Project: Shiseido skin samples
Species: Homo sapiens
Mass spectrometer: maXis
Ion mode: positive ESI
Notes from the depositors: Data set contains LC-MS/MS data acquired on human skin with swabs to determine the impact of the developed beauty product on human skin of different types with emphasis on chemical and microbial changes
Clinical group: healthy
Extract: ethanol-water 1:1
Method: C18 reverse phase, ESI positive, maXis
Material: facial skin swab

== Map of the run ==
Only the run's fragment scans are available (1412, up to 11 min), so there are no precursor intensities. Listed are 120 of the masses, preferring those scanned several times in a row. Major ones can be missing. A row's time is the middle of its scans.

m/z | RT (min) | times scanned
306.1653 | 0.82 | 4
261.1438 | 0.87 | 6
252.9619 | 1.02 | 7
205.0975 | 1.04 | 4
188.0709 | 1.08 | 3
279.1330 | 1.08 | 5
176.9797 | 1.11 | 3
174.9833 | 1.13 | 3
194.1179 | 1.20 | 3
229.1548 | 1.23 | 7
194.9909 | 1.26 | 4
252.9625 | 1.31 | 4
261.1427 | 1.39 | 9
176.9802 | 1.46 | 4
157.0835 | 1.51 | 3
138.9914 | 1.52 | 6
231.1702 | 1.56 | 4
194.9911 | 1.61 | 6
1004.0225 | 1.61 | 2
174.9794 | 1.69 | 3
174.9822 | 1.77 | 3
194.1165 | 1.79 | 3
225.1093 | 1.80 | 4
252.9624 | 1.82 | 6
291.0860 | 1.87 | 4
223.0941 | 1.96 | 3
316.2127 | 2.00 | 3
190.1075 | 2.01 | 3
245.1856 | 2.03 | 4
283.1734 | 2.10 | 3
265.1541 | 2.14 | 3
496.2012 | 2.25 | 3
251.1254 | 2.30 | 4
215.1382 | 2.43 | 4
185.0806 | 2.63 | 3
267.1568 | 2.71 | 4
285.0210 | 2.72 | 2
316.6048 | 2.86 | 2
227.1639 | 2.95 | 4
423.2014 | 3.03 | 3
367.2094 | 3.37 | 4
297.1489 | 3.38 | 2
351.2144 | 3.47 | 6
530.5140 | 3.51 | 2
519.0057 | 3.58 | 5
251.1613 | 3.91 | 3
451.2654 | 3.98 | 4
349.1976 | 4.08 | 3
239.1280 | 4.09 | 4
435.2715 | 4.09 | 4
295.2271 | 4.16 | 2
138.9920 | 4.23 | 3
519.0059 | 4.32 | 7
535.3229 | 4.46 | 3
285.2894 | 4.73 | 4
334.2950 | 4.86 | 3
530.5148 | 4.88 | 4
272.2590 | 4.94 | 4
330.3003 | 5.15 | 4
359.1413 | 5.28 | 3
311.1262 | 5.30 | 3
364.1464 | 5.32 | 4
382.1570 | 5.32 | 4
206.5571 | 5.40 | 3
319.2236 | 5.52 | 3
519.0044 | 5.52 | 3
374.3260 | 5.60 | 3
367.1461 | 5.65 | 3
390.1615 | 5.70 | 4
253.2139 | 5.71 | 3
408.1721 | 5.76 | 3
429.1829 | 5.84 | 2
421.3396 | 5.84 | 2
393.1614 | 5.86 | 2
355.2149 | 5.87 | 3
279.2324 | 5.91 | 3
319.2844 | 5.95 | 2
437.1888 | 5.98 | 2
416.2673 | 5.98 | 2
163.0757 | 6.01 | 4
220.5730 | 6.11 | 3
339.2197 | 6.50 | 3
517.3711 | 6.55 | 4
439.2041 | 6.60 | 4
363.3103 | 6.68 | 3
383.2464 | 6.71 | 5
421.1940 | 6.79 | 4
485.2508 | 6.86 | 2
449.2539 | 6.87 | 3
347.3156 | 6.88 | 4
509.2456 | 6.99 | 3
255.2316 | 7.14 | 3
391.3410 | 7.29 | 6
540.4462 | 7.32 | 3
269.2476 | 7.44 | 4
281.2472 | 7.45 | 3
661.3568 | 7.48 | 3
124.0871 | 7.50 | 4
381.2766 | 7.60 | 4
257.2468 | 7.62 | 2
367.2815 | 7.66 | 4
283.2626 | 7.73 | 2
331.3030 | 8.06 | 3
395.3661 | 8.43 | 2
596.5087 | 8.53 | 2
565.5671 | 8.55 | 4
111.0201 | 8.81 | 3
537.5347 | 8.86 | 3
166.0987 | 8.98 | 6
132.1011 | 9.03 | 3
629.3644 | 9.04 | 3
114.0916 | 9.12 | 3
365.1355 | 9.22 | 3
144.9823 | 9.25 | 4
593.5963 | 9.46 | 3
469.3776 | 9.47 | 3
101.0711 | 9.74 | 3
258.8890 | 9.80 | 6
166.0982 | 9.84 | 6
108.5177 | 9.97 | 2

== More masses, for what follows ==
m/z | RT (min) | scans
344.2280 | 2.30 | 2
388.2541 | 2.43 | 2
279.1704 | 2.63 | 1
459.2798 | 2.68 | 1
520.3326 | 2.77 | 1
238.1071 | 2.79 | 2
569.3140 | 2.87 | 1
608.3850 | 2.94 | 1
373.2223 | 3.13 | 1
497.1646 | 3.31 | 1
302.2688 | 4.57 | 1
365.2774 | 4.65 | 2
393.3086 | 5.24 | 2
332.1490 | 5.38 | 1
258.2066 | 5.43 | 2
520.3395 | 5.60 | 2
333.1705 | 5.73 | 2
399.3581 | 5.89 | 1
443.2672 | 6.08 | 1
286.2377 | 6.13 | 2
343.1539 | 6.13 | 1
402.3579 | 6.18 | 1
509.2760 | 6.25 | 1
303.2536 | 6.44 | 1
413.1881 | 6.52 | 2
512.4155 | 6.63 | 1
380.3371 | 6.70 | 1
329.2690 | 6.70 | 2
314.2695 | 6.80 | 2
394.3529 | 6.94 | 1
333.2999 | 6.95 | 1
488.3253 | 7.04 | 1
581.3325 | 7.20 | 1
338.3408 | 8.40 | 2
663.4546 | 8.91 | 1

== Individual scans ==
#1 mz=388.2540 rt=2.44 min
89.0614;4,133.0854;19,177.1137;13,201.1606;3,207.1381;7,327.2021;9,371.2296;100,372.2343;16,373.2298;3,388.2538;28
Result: Likely Octaethylene glycol, OCCOCCOCCOCCOCCOCCOCCOCCO (C16H34O9, [M+NH4]+). Class: Organooxygen compounds.
Assigned peaks:
m/z 133.0854 C6H13O3+ (*CCOCCOCCO)
m/z 177.1137 C8H17O4+ (*CCOCCOCCOCCO)
m/z 207.1381 C13H19O2+
m/z 327.2021 C14H31O8+ (*OCCOCCOCCOCCOCCOCCOCCO)
m/z 371.2296 C16H35O9+ loss of NH3
m/z 388.2538 C16H38NO9+ (precursor)
Chance of each structure for C16H34O9 [M+NH4]+:
Octaethylene glycol, OCCOCCOCCOCCOCCOCCOCCOCCO: 0.86
none of these: 0.14

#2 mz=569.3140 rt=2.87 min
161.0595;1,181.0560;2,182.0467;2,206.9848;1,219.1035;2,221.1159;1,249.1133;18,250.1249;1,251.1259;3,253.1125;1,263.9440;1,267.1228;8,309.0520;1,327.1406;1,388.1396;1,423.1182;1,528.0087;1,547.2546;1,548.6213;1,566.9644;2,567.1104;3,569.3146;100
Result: Likely dodecaethylene glycol, OCCOCCOCCOCCOCCOCCOCCOCCOCCOCCOCCOCCO (C24H50O13, [M+Na]+). This ion alone may not settle the call.
Assigned peaks:
m/z 161.0595 C10H9O2+
m/z 219.1035 C13H15O3+
m/z 249.1133 C14H17O4+
m/z 569.3146 C24H50NaO13+ (precursor)

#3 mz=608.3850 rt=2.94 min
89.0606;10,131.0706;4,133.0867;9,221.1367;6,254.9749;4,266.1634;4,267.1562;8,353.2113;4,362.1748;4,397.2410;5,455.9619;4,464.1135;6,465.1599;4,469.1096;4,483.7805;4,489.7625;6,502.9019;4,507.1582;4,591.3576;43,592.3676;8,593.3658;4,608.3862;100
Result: Likely HO-PEG13-OH, OCCOCCOCCOCCOCCOCCOCCOCCOCCOCCOCCOCCOCCO (C26H54O14, [M+NH4]+). Class: Organooxygen compounds. A better scan would help confirm this.
Assigned peaks:
m/z 89.0606 C4H9O2+ (*CCOCCO)
m/z 131.0706 C6H11O3+
m/z 133.0867 C6H13O3+ (*CCOCCOCCO)
m/z 221.1367 C10H21O5+ (*CCOCCOCCOCCOCCO)
m/z 267.1562 C15H23O4+
m/z 591.3576 C26H55O14+ loss of NH3
m/z 608.3862 C26H58NO14+ (precursor)
Chance of each structure for C26H54O14 [M+NH4]+:
HO-PEG13-OH, OCCOCCOCCOCCOCCOCCOCCOCCOCCOCCOCCOCCOCCO: 0.80
none of these: 0.20

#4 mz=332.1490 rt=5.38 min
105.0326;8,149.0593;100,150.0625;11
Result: C18H18O5, seen as [M+NH4]+; assigned to Diethylene glycol dibenzoate, O=C(OCCOCCOC(=O)c1ccccc1)c1ccccc1. Class: Benzene and substituted derivatives.
Assigned peaks:
m/z 105.0326 C7H5O+ benzoyl
m/z 149.0593 C9H9O2+ (*CCOC(=O)c1ccccc1)
Chance of each structure for C18H18O5 [M+NH4]+:
Diethylene glycol dibenzoate, O=C(OCCOCCOC(=O)c1ccccc1)c1ccccc1: 0.97
none of these: 0.03

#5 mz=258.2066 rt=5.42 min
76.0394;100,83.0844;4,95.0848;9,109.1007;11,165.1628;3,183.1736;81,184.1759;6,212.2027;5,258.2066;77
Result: Tentative: N-Lauroylglycine (C14H27NO3, [M+H]+), OC(=O)CNC(=O)CCCCCCCCCCC, or a close isomer. The spectrum does not place double bonds or branches. Belongs to Carboxylic acids and derivatives.
Assigned peaks:
m/z 76.0394 C2H6NO2+
m/z 83.0844 C6H11+
m/z 95.0848 C7H11+
m/z 109.1007 C8H13+
m/z 183.1736 C12H23O+ loss of C2H5NO2
m/z 258.2066 C14H28NO3+ (precursor)

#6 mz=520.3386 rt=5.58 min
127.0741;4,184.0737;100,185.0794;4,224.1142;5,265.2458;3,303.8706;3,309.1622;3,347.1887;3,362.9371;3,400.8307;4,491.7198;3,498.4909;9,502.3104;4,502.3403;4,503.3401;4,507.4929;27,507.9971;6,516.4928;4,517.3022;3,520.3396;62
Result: Tentatively the lipid LPC 18:2 (C26H50NO7P, [M+H]+).

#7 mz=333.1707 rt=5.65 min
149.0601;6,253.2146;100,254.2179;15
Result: Tentatively C12-ae1s (tentative), CCCCCCCCCCCCOCCOS(=O)(=O)O or a related isomer (C14H30O5S, [M+Na]+). Class: Organic sulfuric acids and derivatives.
Assigned peaks:
m/z 253.2146 C14H30NaO2+ loss of SO3

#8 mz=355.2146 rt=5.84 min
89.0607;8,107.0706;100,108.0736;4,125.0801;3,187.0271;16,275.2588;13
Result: Likely 2-(2-dodecoxyethoxy)ethyl hydrogen sulfate, CCCCCCCCCCCCOCCOCCOS(=O)(=O)O or a close isomer (C16H34O6S, [M+H]+). Class: Organic sulfuric acids and derivatives.
Assigned peaks:
m/z 89.0607 C4H9O2+
m/z 107.0706 C4H11O3+
m/z 187.0271 C4H11O6S+
m/z 275.2588 C16H35O3+ loss of SO3

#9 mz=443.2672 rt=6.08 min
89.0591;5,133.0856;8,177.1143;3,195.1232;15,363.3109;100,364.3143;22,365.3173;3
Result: Likely CCCCCCCCCCCCOCCOCCOCCOCCOS(=O)(=O)O or a close isomer (C20H42O8S, [M+H]+). Class: Organic sulfuric acids and derivatives.
Assigned peaks:
m/z 89.0591 C4H9O2+
m/z 133.0856 C6H13O3+
m/z 195.1232 C8H19O5+
m/z 363.3109 C20H43O5+ loss of SO3

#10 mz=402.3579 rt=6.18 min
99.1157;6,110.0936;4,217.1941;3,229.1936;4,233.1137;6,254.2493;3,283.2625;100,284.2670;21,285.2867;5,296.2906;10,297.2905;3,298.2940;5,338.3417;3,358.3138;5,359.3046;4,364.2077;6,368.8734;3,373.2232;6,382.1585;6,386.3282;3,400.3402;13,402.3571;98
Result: Tentatively 2-hexadecanoyloxyethyl-bis(2-hydroxyethyl)-methylazanium, CCCCCCCCCCCCCCCC(=O)OCC[N+](C)(CCO)CCO or a related isomer (C23H48NO4, [M]+). A better scan would help confirm this.
Assigned peaks:
m/z 99.1157 C7H15+
m/z 283.2625 C18H35O2+
m/z 402.3571 C23H48NO4+ (precursor)

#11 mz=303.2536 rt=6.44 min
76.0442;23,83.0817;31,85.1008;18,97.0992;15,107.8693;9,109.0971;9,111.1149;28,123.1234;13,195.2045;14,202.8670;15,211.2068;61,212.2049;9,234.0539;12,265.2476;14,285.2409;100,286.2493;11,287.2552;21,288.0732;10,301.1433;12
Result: Lipid MG 14:0 (C17H34O4, [M+H]+); chains and positions are not fixed.

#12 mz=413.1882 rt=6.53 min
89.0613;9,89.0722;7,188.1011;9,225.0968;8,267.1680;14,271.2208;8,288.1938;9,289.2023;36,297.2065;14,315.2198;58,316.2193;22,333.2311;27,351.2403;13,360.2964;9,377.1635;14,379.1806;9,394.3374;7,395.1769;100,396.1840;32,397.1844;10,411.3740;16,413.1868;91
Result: Tentatively Cinalukast, CCC(CC)(CC(=O)Nc1cccc(C=Cc2nc(C3CCC3)cs2)c1)C(=O)O or a related isomer (C23H28N2O3S, [M+H]+). A better scan would help confirm this.
Assigned peaks:
m/z 89.0722 C3H9N2O+
m/z 225.0968 C12H17O2S+
m/z 267.1680 C14H23N2O3+
m/z 288.1938 C18H26NO2+
m/z 333.2311 C23H29N2+ loss of SO3
m/z 395.1769 C23H27N2O2S+ loss of H2O
m/z 413.1868 C23H29N2O3S+ (precursor)
Chance of each structure for C23H28N2O3S [M+H]+:
Cinalukast, CCC(CC)(CC(=O)Nc1cccc(C=Cc2nc(C3CCC3)cs2)c1)C(=O)O: 0.36
none of these: 0.64

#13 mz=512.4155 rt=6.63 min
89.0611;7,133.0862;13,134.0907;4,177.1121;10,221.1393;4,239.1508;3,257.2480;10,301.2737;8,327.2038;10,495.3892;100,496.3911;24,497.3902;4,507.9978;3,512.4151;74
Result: Tentatively Dodecylheptaglycol, CCCCCCCCCCCCOCCOCCOCCOCCOCCOCCOCCO or a related isomer (C26H54O8, [M+NH4]+). Class: Organooxygen compounds.
Assigned peaks:
m/z 89.0611 C4H9O2+
m/z 133.0862 C6H13O3+
m/z 177.1121 C8H17O4+
m/z 257.2480 C16H33O2+
m/z 327.2038 C14H31O8+
m/z 495.3892 C26H55O8+ loss of NH3
m/z 512.4151 C26H58NO8+ (precursor)

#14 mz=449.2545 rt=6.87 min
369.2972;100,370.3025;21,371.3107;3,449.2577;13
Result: Likely 2-[2-(2-tetradecoxyethoxy)ethoxy]ethyl hydrogen sulfate, CCCCCCCCCCCCCCOCCOCCOCCOS(=O)(=O)O or a close isomer (C20H42O7S, [M+Na]+). Class: Organic sulfuric acids and derivatives.
Assigned peaks:
m/z 369.2972 C20H42NaO4+ loss of SO3
m/z 449.2577 C20H42NaO7S+ (precursor)

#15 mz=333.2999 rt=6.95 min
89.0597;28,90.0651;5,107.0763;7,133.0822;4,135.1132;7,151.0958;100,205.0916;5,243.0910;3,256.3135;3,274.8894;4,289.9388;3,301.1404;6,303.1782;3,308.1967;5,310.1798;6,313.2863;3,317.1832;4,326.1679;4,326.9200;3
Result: Tentatively 2-[2-(2-tridecoxyethoxy)ethoxy]ethanol, CCCCCCCCCCCCCOCCOCCOCCO or a related isomer (C19H40O4, [M+H]+). A better scan would help confirm this.
Assigned peaks:
m/z 151.0958 C6H15O4+

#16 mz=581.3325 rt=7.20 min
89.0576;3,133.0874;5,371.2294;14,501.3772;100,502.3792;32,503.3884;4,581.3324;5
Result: Tentatively CCCCCCCCCCCCCCOCCOCCOCCOCCOCCOCCOS(=O)(=O)O or a related isomer (C26H54O10S, [M+Na]+). Class: Organic sulfuric acids and derivatives.
Assigned peaks:
m/z 133.0874 C6H13O3+
m/z 371.2294 C16H35O9+
m/z 501.3772 C26H54NaO7+ loss of SO3
m/z 581.3324 C26H54NaO10S+ (precursor)

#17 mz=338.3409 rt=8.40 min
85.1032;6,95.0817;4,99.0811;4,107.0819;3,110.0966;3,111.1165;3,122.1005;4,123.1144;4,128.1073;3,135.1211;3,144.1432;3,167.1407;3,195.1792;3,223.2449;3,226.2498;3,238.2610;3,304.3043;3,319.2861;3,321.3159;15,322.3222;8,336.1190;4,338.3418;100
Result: Tentatively the lipid FA 22:1 amide (C22H43NO, [M+H]+).

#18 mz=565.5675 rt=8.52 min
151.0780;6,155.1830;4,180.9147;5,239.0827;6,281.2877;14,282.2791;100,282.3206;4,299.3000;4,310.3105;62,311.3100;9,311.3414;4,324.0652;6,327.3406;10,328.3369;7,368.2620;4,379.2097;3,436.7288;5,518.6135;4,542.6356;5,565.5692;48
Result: Likely N-[2-(hexadecanoylamino)ethyl]octadecanamide, CCCCCCCCCCCCCCCCCC(=O)NCCNC(=O)CCCCCCCCCCCCCCC or a close isomer (C36H72N2O2, [M+H]+). Class: Fatty Acyls. A better scan would help confirm this.
Assigned peaks:
m/z 282.2791 C18H36NO+
m/z 310.3105 C20H40NO+
m/z 311.3414 C20H43N2+
m/z 327.3406 C20H43N2O+
m/z 565.5692 C36H73N2O2+ (precursor)

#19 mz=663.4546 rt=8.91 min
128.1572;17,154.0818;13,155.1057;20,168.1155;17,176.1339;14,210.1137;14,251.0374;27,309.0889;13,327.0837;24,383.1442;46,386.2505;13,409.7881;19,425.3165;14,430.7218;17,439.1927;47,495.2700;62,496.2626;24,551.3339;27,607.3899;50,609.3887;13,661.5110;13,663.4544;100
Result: Tentatively Tris(2,4-di-tert-butylphenyl)phosphate, CC(C)(C)c1ccc(OP(=O)(Oc2ccc(C(C)(C)C)cc2C(C)(C)C)Oc2ccc(C(C)(C)C)cc2C(C)(C)C)c(C(C)(C)C)c1 or a related isomer (C42H63O4P, [M+H]+).

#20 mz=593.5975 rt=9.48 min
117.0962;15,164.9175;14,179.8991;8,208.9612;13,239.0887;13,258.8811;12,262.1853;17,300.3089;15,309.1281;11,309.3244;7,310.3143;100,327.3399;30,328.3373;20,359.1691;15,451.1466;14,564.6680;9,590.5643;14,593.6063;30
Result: Tentatively CCCCCCCCCCCCCCCCCC(=O)NCCNC(=O)CCCCCCCCCCCCCCCCC or a related isomer (C38H76N2O2, [M+H]+).

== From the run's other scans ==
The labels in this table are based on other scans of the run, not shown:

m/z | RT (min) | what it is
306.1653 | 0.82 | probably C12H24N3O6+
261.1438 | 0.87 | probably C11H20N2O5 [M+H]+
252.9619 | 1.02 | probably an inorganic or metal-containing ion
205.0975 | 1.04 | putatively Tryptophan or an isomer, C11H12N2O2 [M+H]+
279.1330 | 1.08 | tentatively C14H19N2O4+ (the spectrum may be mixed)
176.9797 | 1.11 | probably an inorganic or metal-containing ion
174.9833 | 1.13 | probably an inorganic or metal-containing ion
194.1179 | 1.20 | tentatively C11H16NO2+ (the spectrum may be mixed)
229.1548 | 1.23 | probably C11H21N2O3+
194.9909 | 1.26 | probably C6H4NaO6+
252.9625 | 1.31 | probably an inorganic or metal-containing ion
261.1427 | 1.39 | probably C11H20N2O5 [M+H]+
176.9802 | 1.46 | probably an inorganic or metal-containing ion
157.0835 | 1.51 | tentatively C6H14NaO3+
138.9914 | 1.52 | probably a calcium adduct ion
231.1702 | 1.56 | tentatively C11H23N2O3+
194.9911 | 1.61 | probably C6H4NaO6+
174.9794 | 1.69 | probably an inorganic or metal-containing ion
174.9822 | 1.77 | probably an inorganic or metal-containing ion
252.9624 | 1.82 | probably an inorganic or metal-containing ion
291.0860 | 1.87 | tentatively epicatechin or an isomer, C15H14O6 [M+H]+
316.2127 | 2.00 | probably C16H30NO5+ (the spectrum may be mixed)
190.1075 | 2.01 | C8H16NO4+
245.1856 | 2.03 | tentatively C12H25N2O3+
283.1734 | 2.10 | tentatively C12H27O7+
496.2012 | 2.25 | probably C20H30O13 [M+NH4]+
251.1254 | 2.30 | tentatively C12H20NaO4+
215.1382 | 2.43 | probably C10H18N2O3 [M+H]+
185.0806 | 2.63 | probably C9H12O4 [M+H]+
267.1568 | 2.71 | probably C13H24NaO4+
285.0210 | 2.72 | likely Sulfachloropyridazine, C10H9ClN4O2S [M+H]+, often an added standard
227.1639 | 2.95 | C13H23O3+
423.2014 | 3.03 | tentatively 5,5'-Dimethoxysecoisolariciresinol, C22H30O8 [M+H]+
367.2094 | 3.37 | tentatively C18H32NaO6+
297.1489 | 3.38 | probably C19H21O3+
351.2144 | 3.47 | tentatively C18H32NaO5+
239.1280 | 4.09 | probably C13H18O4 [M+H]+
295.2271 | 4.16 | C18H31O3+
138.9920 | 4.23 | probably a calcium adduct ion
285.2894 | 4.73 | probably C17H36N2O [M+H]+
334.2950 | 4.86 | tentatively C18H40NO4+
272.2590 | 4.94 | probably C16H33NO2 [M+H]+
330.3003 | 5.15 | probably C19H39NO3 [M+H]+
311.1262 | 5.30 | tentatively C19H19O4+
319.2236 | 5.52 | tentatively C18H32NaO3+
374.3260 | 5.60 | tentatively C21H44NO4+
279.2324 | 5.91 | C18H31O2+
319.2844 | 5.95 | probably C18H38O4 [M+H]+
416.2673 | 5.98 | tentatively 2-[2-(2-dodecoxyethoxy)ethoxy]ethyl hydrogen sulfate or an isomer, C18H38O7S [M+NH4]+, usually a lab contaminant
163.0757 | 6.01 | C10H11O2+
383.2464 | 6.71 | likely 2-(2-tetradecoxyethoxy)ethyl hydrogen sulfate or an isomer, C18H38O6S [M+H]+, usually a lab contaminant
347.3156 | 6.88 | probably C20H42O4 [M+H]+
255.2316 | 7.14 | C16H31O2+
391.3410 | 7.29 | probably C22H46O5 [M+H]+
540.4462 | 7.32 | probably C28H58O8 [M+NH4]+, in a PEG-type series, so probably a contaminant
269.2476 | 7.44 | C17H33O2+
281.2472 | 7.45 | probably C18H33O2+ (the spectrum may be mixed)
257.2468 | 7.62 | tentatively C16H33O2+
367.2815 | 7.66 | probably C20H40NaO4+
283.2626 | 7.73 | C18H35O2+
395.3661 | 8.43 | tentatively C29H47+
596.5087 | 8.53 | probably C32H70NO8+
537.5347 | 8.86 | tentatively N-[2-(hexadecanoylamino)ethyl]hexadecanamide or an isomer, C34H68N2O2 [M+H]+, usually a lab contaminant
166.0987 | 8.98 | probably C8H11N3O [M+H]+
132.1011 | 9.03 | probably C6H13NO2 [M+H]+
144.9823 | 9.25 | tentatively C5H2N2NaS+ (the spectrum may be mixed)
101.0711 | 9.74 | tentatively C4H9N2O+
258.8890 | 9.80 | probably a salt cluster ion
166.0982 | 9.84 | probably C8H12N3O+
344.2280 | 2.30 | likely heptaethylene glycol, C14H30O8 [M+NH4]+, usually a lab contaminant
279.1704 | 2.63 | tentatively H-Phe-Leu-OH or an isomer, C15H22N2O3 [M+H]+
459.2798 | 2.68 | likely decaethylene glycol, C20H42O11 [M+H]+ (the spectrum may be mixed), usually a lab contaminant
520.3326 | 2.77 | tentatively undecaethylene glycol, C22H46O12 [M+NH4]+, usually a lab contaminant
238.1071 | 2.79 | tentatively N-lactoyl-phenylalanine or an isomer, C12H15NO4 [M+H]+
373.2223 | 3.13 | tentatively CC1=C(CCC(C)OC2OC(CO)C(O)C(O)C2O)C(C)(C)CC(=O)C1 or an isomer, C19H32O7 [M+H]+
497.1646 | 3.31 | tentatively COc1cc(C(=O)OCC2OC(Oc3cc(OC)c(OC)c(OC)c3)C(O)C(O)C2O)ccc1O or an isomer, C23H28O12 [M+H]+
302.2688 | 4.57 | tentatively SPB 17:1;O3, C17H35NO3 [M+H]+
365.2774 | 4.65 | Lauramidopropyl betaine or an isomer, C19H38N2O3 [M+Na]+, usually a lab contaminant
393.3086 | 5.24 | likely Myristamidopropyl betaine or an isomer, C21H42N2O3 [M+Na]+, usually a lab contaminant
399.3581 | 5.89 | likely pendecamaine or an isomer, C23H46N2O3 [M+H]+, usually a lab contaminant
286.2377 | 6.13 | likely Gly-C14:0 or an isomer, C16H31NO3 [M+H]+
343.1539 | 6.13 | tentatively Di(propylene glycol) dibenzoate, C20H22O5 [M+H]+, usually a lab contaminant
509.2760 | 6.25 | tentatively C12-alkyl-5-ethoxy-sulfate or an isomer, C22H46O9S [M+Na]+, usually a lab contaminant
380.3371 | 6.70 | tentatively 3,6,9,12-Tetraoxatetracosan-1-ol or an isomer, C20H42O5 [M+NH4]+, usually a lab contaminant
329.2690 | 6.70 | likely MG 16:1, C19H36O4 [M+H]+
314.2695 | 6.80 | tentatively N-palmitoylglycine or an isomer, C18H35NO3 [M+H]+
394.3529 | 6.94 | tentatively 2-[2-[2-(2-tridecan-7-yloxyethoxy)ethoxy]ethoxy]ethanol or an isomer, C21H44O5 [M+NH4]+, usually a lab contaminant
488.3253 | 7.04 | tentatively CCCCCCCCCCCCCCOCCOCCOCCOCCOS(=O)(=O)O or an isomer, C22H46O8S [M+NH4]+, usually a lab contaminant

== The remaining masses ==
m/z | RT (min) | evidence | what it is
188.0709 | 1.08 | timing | probably [M+H-NH3]+ of the molecule that gives 205.0975 (putatively Tryptophan or an isomer)
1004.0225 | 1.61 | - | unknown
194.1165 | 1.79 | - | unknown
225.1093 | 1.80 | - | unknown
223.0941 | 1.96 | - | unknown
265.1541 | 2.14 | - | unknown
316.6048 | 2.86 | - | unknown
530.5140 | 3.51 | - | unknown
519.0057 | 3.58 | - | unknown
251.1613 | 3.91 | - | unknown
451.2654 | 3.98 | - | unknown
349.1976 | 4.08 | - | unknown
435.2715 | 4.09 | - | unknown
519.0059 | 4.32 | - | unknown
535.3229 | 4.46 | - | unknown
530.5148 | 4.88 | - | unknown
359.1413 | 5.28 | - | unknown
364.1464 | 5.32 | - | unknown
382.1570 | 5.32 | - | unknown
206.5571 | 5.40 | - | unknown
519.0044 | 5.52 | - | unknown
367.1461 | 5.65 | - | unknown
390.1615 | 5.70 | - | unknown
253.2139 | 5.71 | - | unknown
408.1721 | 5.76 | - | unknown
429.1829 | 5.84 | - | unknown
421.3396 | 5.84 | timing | probably [M+Na]+ of the molecule that gives 399.3581 (likely pendecamaine or an isomer), usually a lab contaminant
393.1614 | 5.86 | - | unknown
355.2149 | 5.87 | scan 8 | likely 2-(2-dodecoxyethoxy)ethyl hydrogen sulfate or an isomer, C16H34O6S [M+H]+, usually a lab contaminant
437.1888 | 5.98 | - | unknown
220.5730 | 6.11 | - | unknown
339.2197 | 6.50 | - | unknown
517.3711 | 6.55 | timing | probably [M+Na]+ of the molecule that gives 512.4155 (tentatively Dodecylheptaglycol or an isomer), usually a lab contaminant
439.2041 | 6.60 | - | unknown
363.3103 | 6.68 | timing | probably [M+H]+ of the molecule that gives 380.3371 (tentatively 3,6,9,12-Tetraoxatetracosan-1-ol or an isomer), usually a lab contaminant
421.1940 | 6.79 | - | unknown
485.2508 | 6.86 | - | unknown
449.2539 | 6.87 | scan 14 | likely 2-[2-(2-tetradecoxyethoxy)ethoxy]ethyl hydrogen sulfate or an isomer, C20H42O7S [M+Na]+, usually a lab contaminant
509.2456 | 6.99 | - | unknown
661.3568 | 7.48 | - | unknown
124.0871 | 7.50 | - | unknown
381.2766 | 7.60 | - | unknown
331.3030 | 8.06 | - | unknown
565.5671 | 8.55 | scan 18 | likely N-[2-(hexadecanoylamino)ethyl]octadecanamide or an isomer, C36H72N2O2 [M+H]+, usually a lab contaminant
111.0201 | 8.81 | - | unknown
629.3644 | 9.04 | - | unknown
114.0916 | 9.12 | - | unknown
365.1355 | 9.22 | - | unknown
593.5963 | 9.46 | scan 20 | tentatively CCCCCCCCCCCCCCCCCC(=O)NCCNC(=O)CCCCCCCCCCCCCCCCC or an isomer, C38H76N2O2 [M+H]+, usually a lab contaminant
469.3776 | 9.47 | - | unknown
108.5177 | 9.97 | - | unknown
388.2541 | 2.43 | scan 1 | likely Octaethylene glycol, C16H34O9 [M+NH4]+, usually a lab contaminant
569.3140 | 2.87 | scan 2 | likely dodecaethylene glycol, C24H50O13 [M+Na]+, usually a lab contaminant
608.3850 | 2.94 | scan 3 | likely HO-PEG13-OH, C26H54O14 [M+NH4]+, usually a lab contaminant
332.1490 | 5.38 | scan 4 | Diethylene glycol dibenzoate, C18H18O5 [M+NH4]+, usually a lab contaminant
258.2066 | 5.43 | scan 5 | tentatively N-Lauroylglycine or an isomer, C14H27NO3 [M+H]+
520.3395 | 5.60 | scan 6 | tentatively LPC 18:2, C26H50NO7P [M+H]+
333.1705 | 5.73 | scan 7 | tentatively C12-ae1s (tentative) or an isomer, C14H30O5S [M+Na]+, usually a lab contaminant
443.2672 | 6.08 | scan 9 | likely CCCCCCCCCCCCOCCOCCOCCOCCOS(=O)(=O)O or an isomer, C20H42O8S [M+H]+, usually a lab contaminant
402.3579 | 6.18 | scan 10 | tentatively 2-hexadecanoyloxyethyl-bis(2-hydroxyethyl)-methylazanium or an isomer, C23H48NO4 [M]+, usually a lab contaminant
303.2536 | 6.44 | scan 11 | likely MG 14:0, C17H34O4 [M+H]+
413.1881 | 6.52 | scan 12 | tentatively Cinalukast or an isomer, C23H28N2O3S [M+H]+
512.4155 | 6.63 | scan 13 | tentatively Dodecylheptaglycol or an isomer, C26H54O8 [M+NH4]+, usually a lab contaminant
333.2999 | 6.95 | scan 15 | tentatively 2-[2-(2-tridecoxyethoxy)ethoxy]ethanol or an isomer, C19H40O4 [M+H]+, usually a lab contaminant
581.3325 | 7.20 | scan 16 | tentatively CCCCCCCCCCCCCCOCCOCCOCCOCCOCCOCCOS(=O)(=O)O or an isomer, C26H54O10S [M+Na]+, usually a lab contaminant
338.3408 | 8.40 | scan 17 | tentatively FA 22:1 amide, C22H43NO [M+H]+, usually a lab contaminant
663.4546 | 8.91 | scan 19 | tentatively Tris(2,4-di-tert-butylphenyl)phosphate or an isomer, C42H63O4P [M+H]+, usually a lab contaminant

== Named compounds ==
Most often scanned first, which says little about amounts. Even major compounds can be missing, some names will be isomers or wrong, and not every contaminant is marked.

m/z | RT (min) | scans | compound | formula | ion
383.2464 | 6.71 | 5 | likely 2-(2-tetradecoxyethoxy)ethyl hydrogen sulfate or an isomer, usually a lab contaminant | C18H38O6S | [M+H]+
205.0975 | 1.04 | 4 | putatively Tryptophan or an isomer | C11H12N2O2 | [M+H]+
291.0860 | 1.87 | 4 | tentatively epicatechin or an isomer | C15H14O6 | [M+H]+
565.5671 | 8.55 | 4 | likely N-[2-(hexadecanoylamino)ethyl]octadecanamide or an isomer, usually a lab contaminant | C36H72N2O2 | [M+H]+
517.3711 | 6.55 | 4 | tentatively Dodecylheptaglycol or an isomer, usually a lab contaminant | C26H54O8 | probably [M+Na]+
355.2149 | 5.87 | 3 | likely 2-(2-dodecoxyethoxy)ethyl hydrogen sulfate or an isomer, usually a lab contaminant | C16H34O6S | [M+H]+
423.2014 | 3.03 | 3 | tentatively 5,5'-Dimethoxysecoisolariciresinol | C22H30O8 | [M+H]+
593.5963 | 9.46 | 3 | tentatively CCCCCCCCCCCCCCCCCC(=O)NCCNC(=O)CCCCCCCCCCCCCCCCC or an isomer, usually a lab contaminant | C38H76N2O2 | [M+H]+
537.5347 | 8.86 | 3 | tentatively N-[2-(hexadecanoylamino)ethyl]hexadecanamide or an isomer, usually a lab contaminant | C34H68N2O2 | [M+H]+
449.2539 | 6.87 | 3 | likely 2-[2-(2-tetradecoxyethoxy)ethoxy]ethyl hydrogen sulfate or an isomer, usually a lab contaminant | C20H42O7S | [M+Na]+
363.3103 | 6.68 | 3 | tentatively 3,6,9,12-Tetraoxatetracosan-1-ol or an isomer, usually a lab contaminant | C20H42O5 | probably [M+H]+
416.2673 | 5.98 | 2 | tentatively 2-[2-(2-dodecoxyethoxy)ethoxy]ethyl hydrogen sulfate or an isomer, usually a lab contaminant | C18H38O7S | [M+NH4]+
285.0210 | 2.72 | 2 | likely Sulfachloropyridazine, often an added standard | C10H9ClN4O2S | [M+H]+
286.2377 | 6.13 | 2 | likely Gly-C14:0 or an isomer | C16H31NO3 | [M+H]+
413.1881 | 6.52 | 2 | tentatively Cinalukast or an isomer | C23H28N2O3S | [M+H]+
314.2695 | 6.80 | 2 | tentatively N-palmitoylglycine or an isomer | C18H35NO3 | [M+H]+
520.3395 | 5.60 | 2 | tentatively LPC 18:2 | C26H50NO7P | [M+H]+
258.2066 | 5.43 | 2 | tentatively N-Lauroylglycine or an isomer | C14H27NO3 | [M+H]+
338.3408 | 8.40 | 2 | tentatively FA 22:1 amide, usually a lab contaminant | C22H43NO | [M+H]+
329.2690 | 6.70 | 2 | likely MG 16:1 | C19H36O4 | [M+H]+
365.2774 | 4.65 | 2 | Lauramidopropyl betaine or an isomer, usually a lab contaminant | C19H38N2O3 | [M+Na]+
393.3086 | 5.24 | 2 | likely Myristamidopropyl betaine or an isomer, usually a lab contaminant | C21H42N2O3 | [M+Na]+
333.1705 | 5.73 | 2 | tentatively C12-ae1s (tentative) or an isomer, usually a lab contaminant | C14H30O5S | [M+Na]+
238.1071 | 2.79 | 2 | tentatively N-lactoyl-phenylalanine or an isomer | C12H15NO4 | [M+H]+
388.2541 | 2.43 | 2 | likely Octaethylene glycol, usually a lab contaminant | C16H34O9 | [M+NH4]+
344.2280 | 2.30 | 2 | likely heptaethylene glycol, usually a lab contaminant | C14H30O8 | [M+NH4]+
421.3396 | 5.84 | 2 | likely pendecamaine or an isomer, usually a lab contaminant | C23H46N2O3 | probably [M+Na]+
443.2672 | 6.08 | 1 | likely CCCCCCCCCCCCOCCOCCOCCOCCOS(=O)(=O)O or an isomer, usually a lab contaminant | C20H42O8S | [M+H]+
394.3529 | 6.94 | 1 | tentatively 2-[2-[2-(2-tridecan-7-yloxyethoxy)ethoxy]ethoxy]ethanol or an isomer, usually a lab contaminant | C21H44O5 | [M+NH4]+
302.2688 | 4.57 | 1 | tentatively SPB 17:1;O3 | C17H35NO3 | [M+H]+
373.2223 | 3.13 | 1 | tentatively CC1=C(CCC(C)OC2OC(CO)C(O)C(O)C2O)C(C)(C)CC(=O)C1 or an isomer | C19H32O7 | [M+H]+
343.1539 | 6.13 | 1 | tentatively Di(propylene glycol) dibenzoate, usually a lab contaminant | C20H22O5 | [M+H]+
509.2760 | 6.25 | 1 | tentatively C12-alkyl-5-ethoxy-sulfate or an isomer, usually a lab contaminant | C22H46O9S | [M+Na]+
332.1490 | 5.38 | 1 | Diethylene glycol dibenzoate, usually a lab contaminant | C18H18O5 | [M+NH4]+
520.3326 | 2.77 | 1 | tentatively undecaethylene glycol, usually a lab contaminant | C22H46O12 | [M+NH4]+
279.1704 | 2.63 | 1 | tentatively H-Phe-Leu-OH or an isomer | C15H22N2O3 | [M+H]+
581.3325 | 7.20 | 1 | tentatively CCCCCCCCCCCCCCOCCOCCOCCOCCOCCOCCOS(=O)(=O)O or an isomer, usually a lab contaminant | C26H54O10S | [M+Na]+
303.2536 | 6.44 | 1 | likely MG 14:0 | C17H34O4 | [M+H]+
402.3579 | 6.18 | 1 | tentatively 2-hexadecanoyloxyethyl-bis(2-hydroxyethyl)-methylazanium or an isomer, usually a lab contaminant | C23H48NO4 | [M]+
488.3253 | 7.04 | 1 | tentatively CCCCCCCCCCCCCCOCCOCCOCCOCCOS(=O)(=O)O or an isomer, usually a lab contaminant | C22H46O8S | [M+NH4]+
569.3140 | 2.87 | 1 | likely dodecaethylene glycol, usually a lab contaminant | C24H50O13 | [M+Na]+
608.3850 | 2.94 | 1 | likely HO-PEG13-OH, usually a lab contaminant | C26H54O14 | [M+NH4]+
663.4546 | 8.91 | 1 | tentatively Tris(2,4-di-tert-butylphenyl)phosphate or an isomer, usually a lab contaminant | C42H63O4P | [M+H]+
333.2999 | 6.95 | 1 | tentatively 2-[2-(2-tridecoxyethoxy)ethoxy]ethanol or an isomer, usually a lab contaminant | C19H40O4 | [M+H]+
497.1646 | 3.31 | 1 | tentatively COc1cc(C(=O)OCC2OC(Oc3cc(OC)c(OC)c(OC)c3)C(O)C(O)C2O)ccc1O or an isomer | C23H28O12 | [M+H]+
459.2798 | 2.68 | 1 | likely decaethylene glycol (the spectrum may be mixed), usually a lab contaminant | C20H42O11 | [M+H]+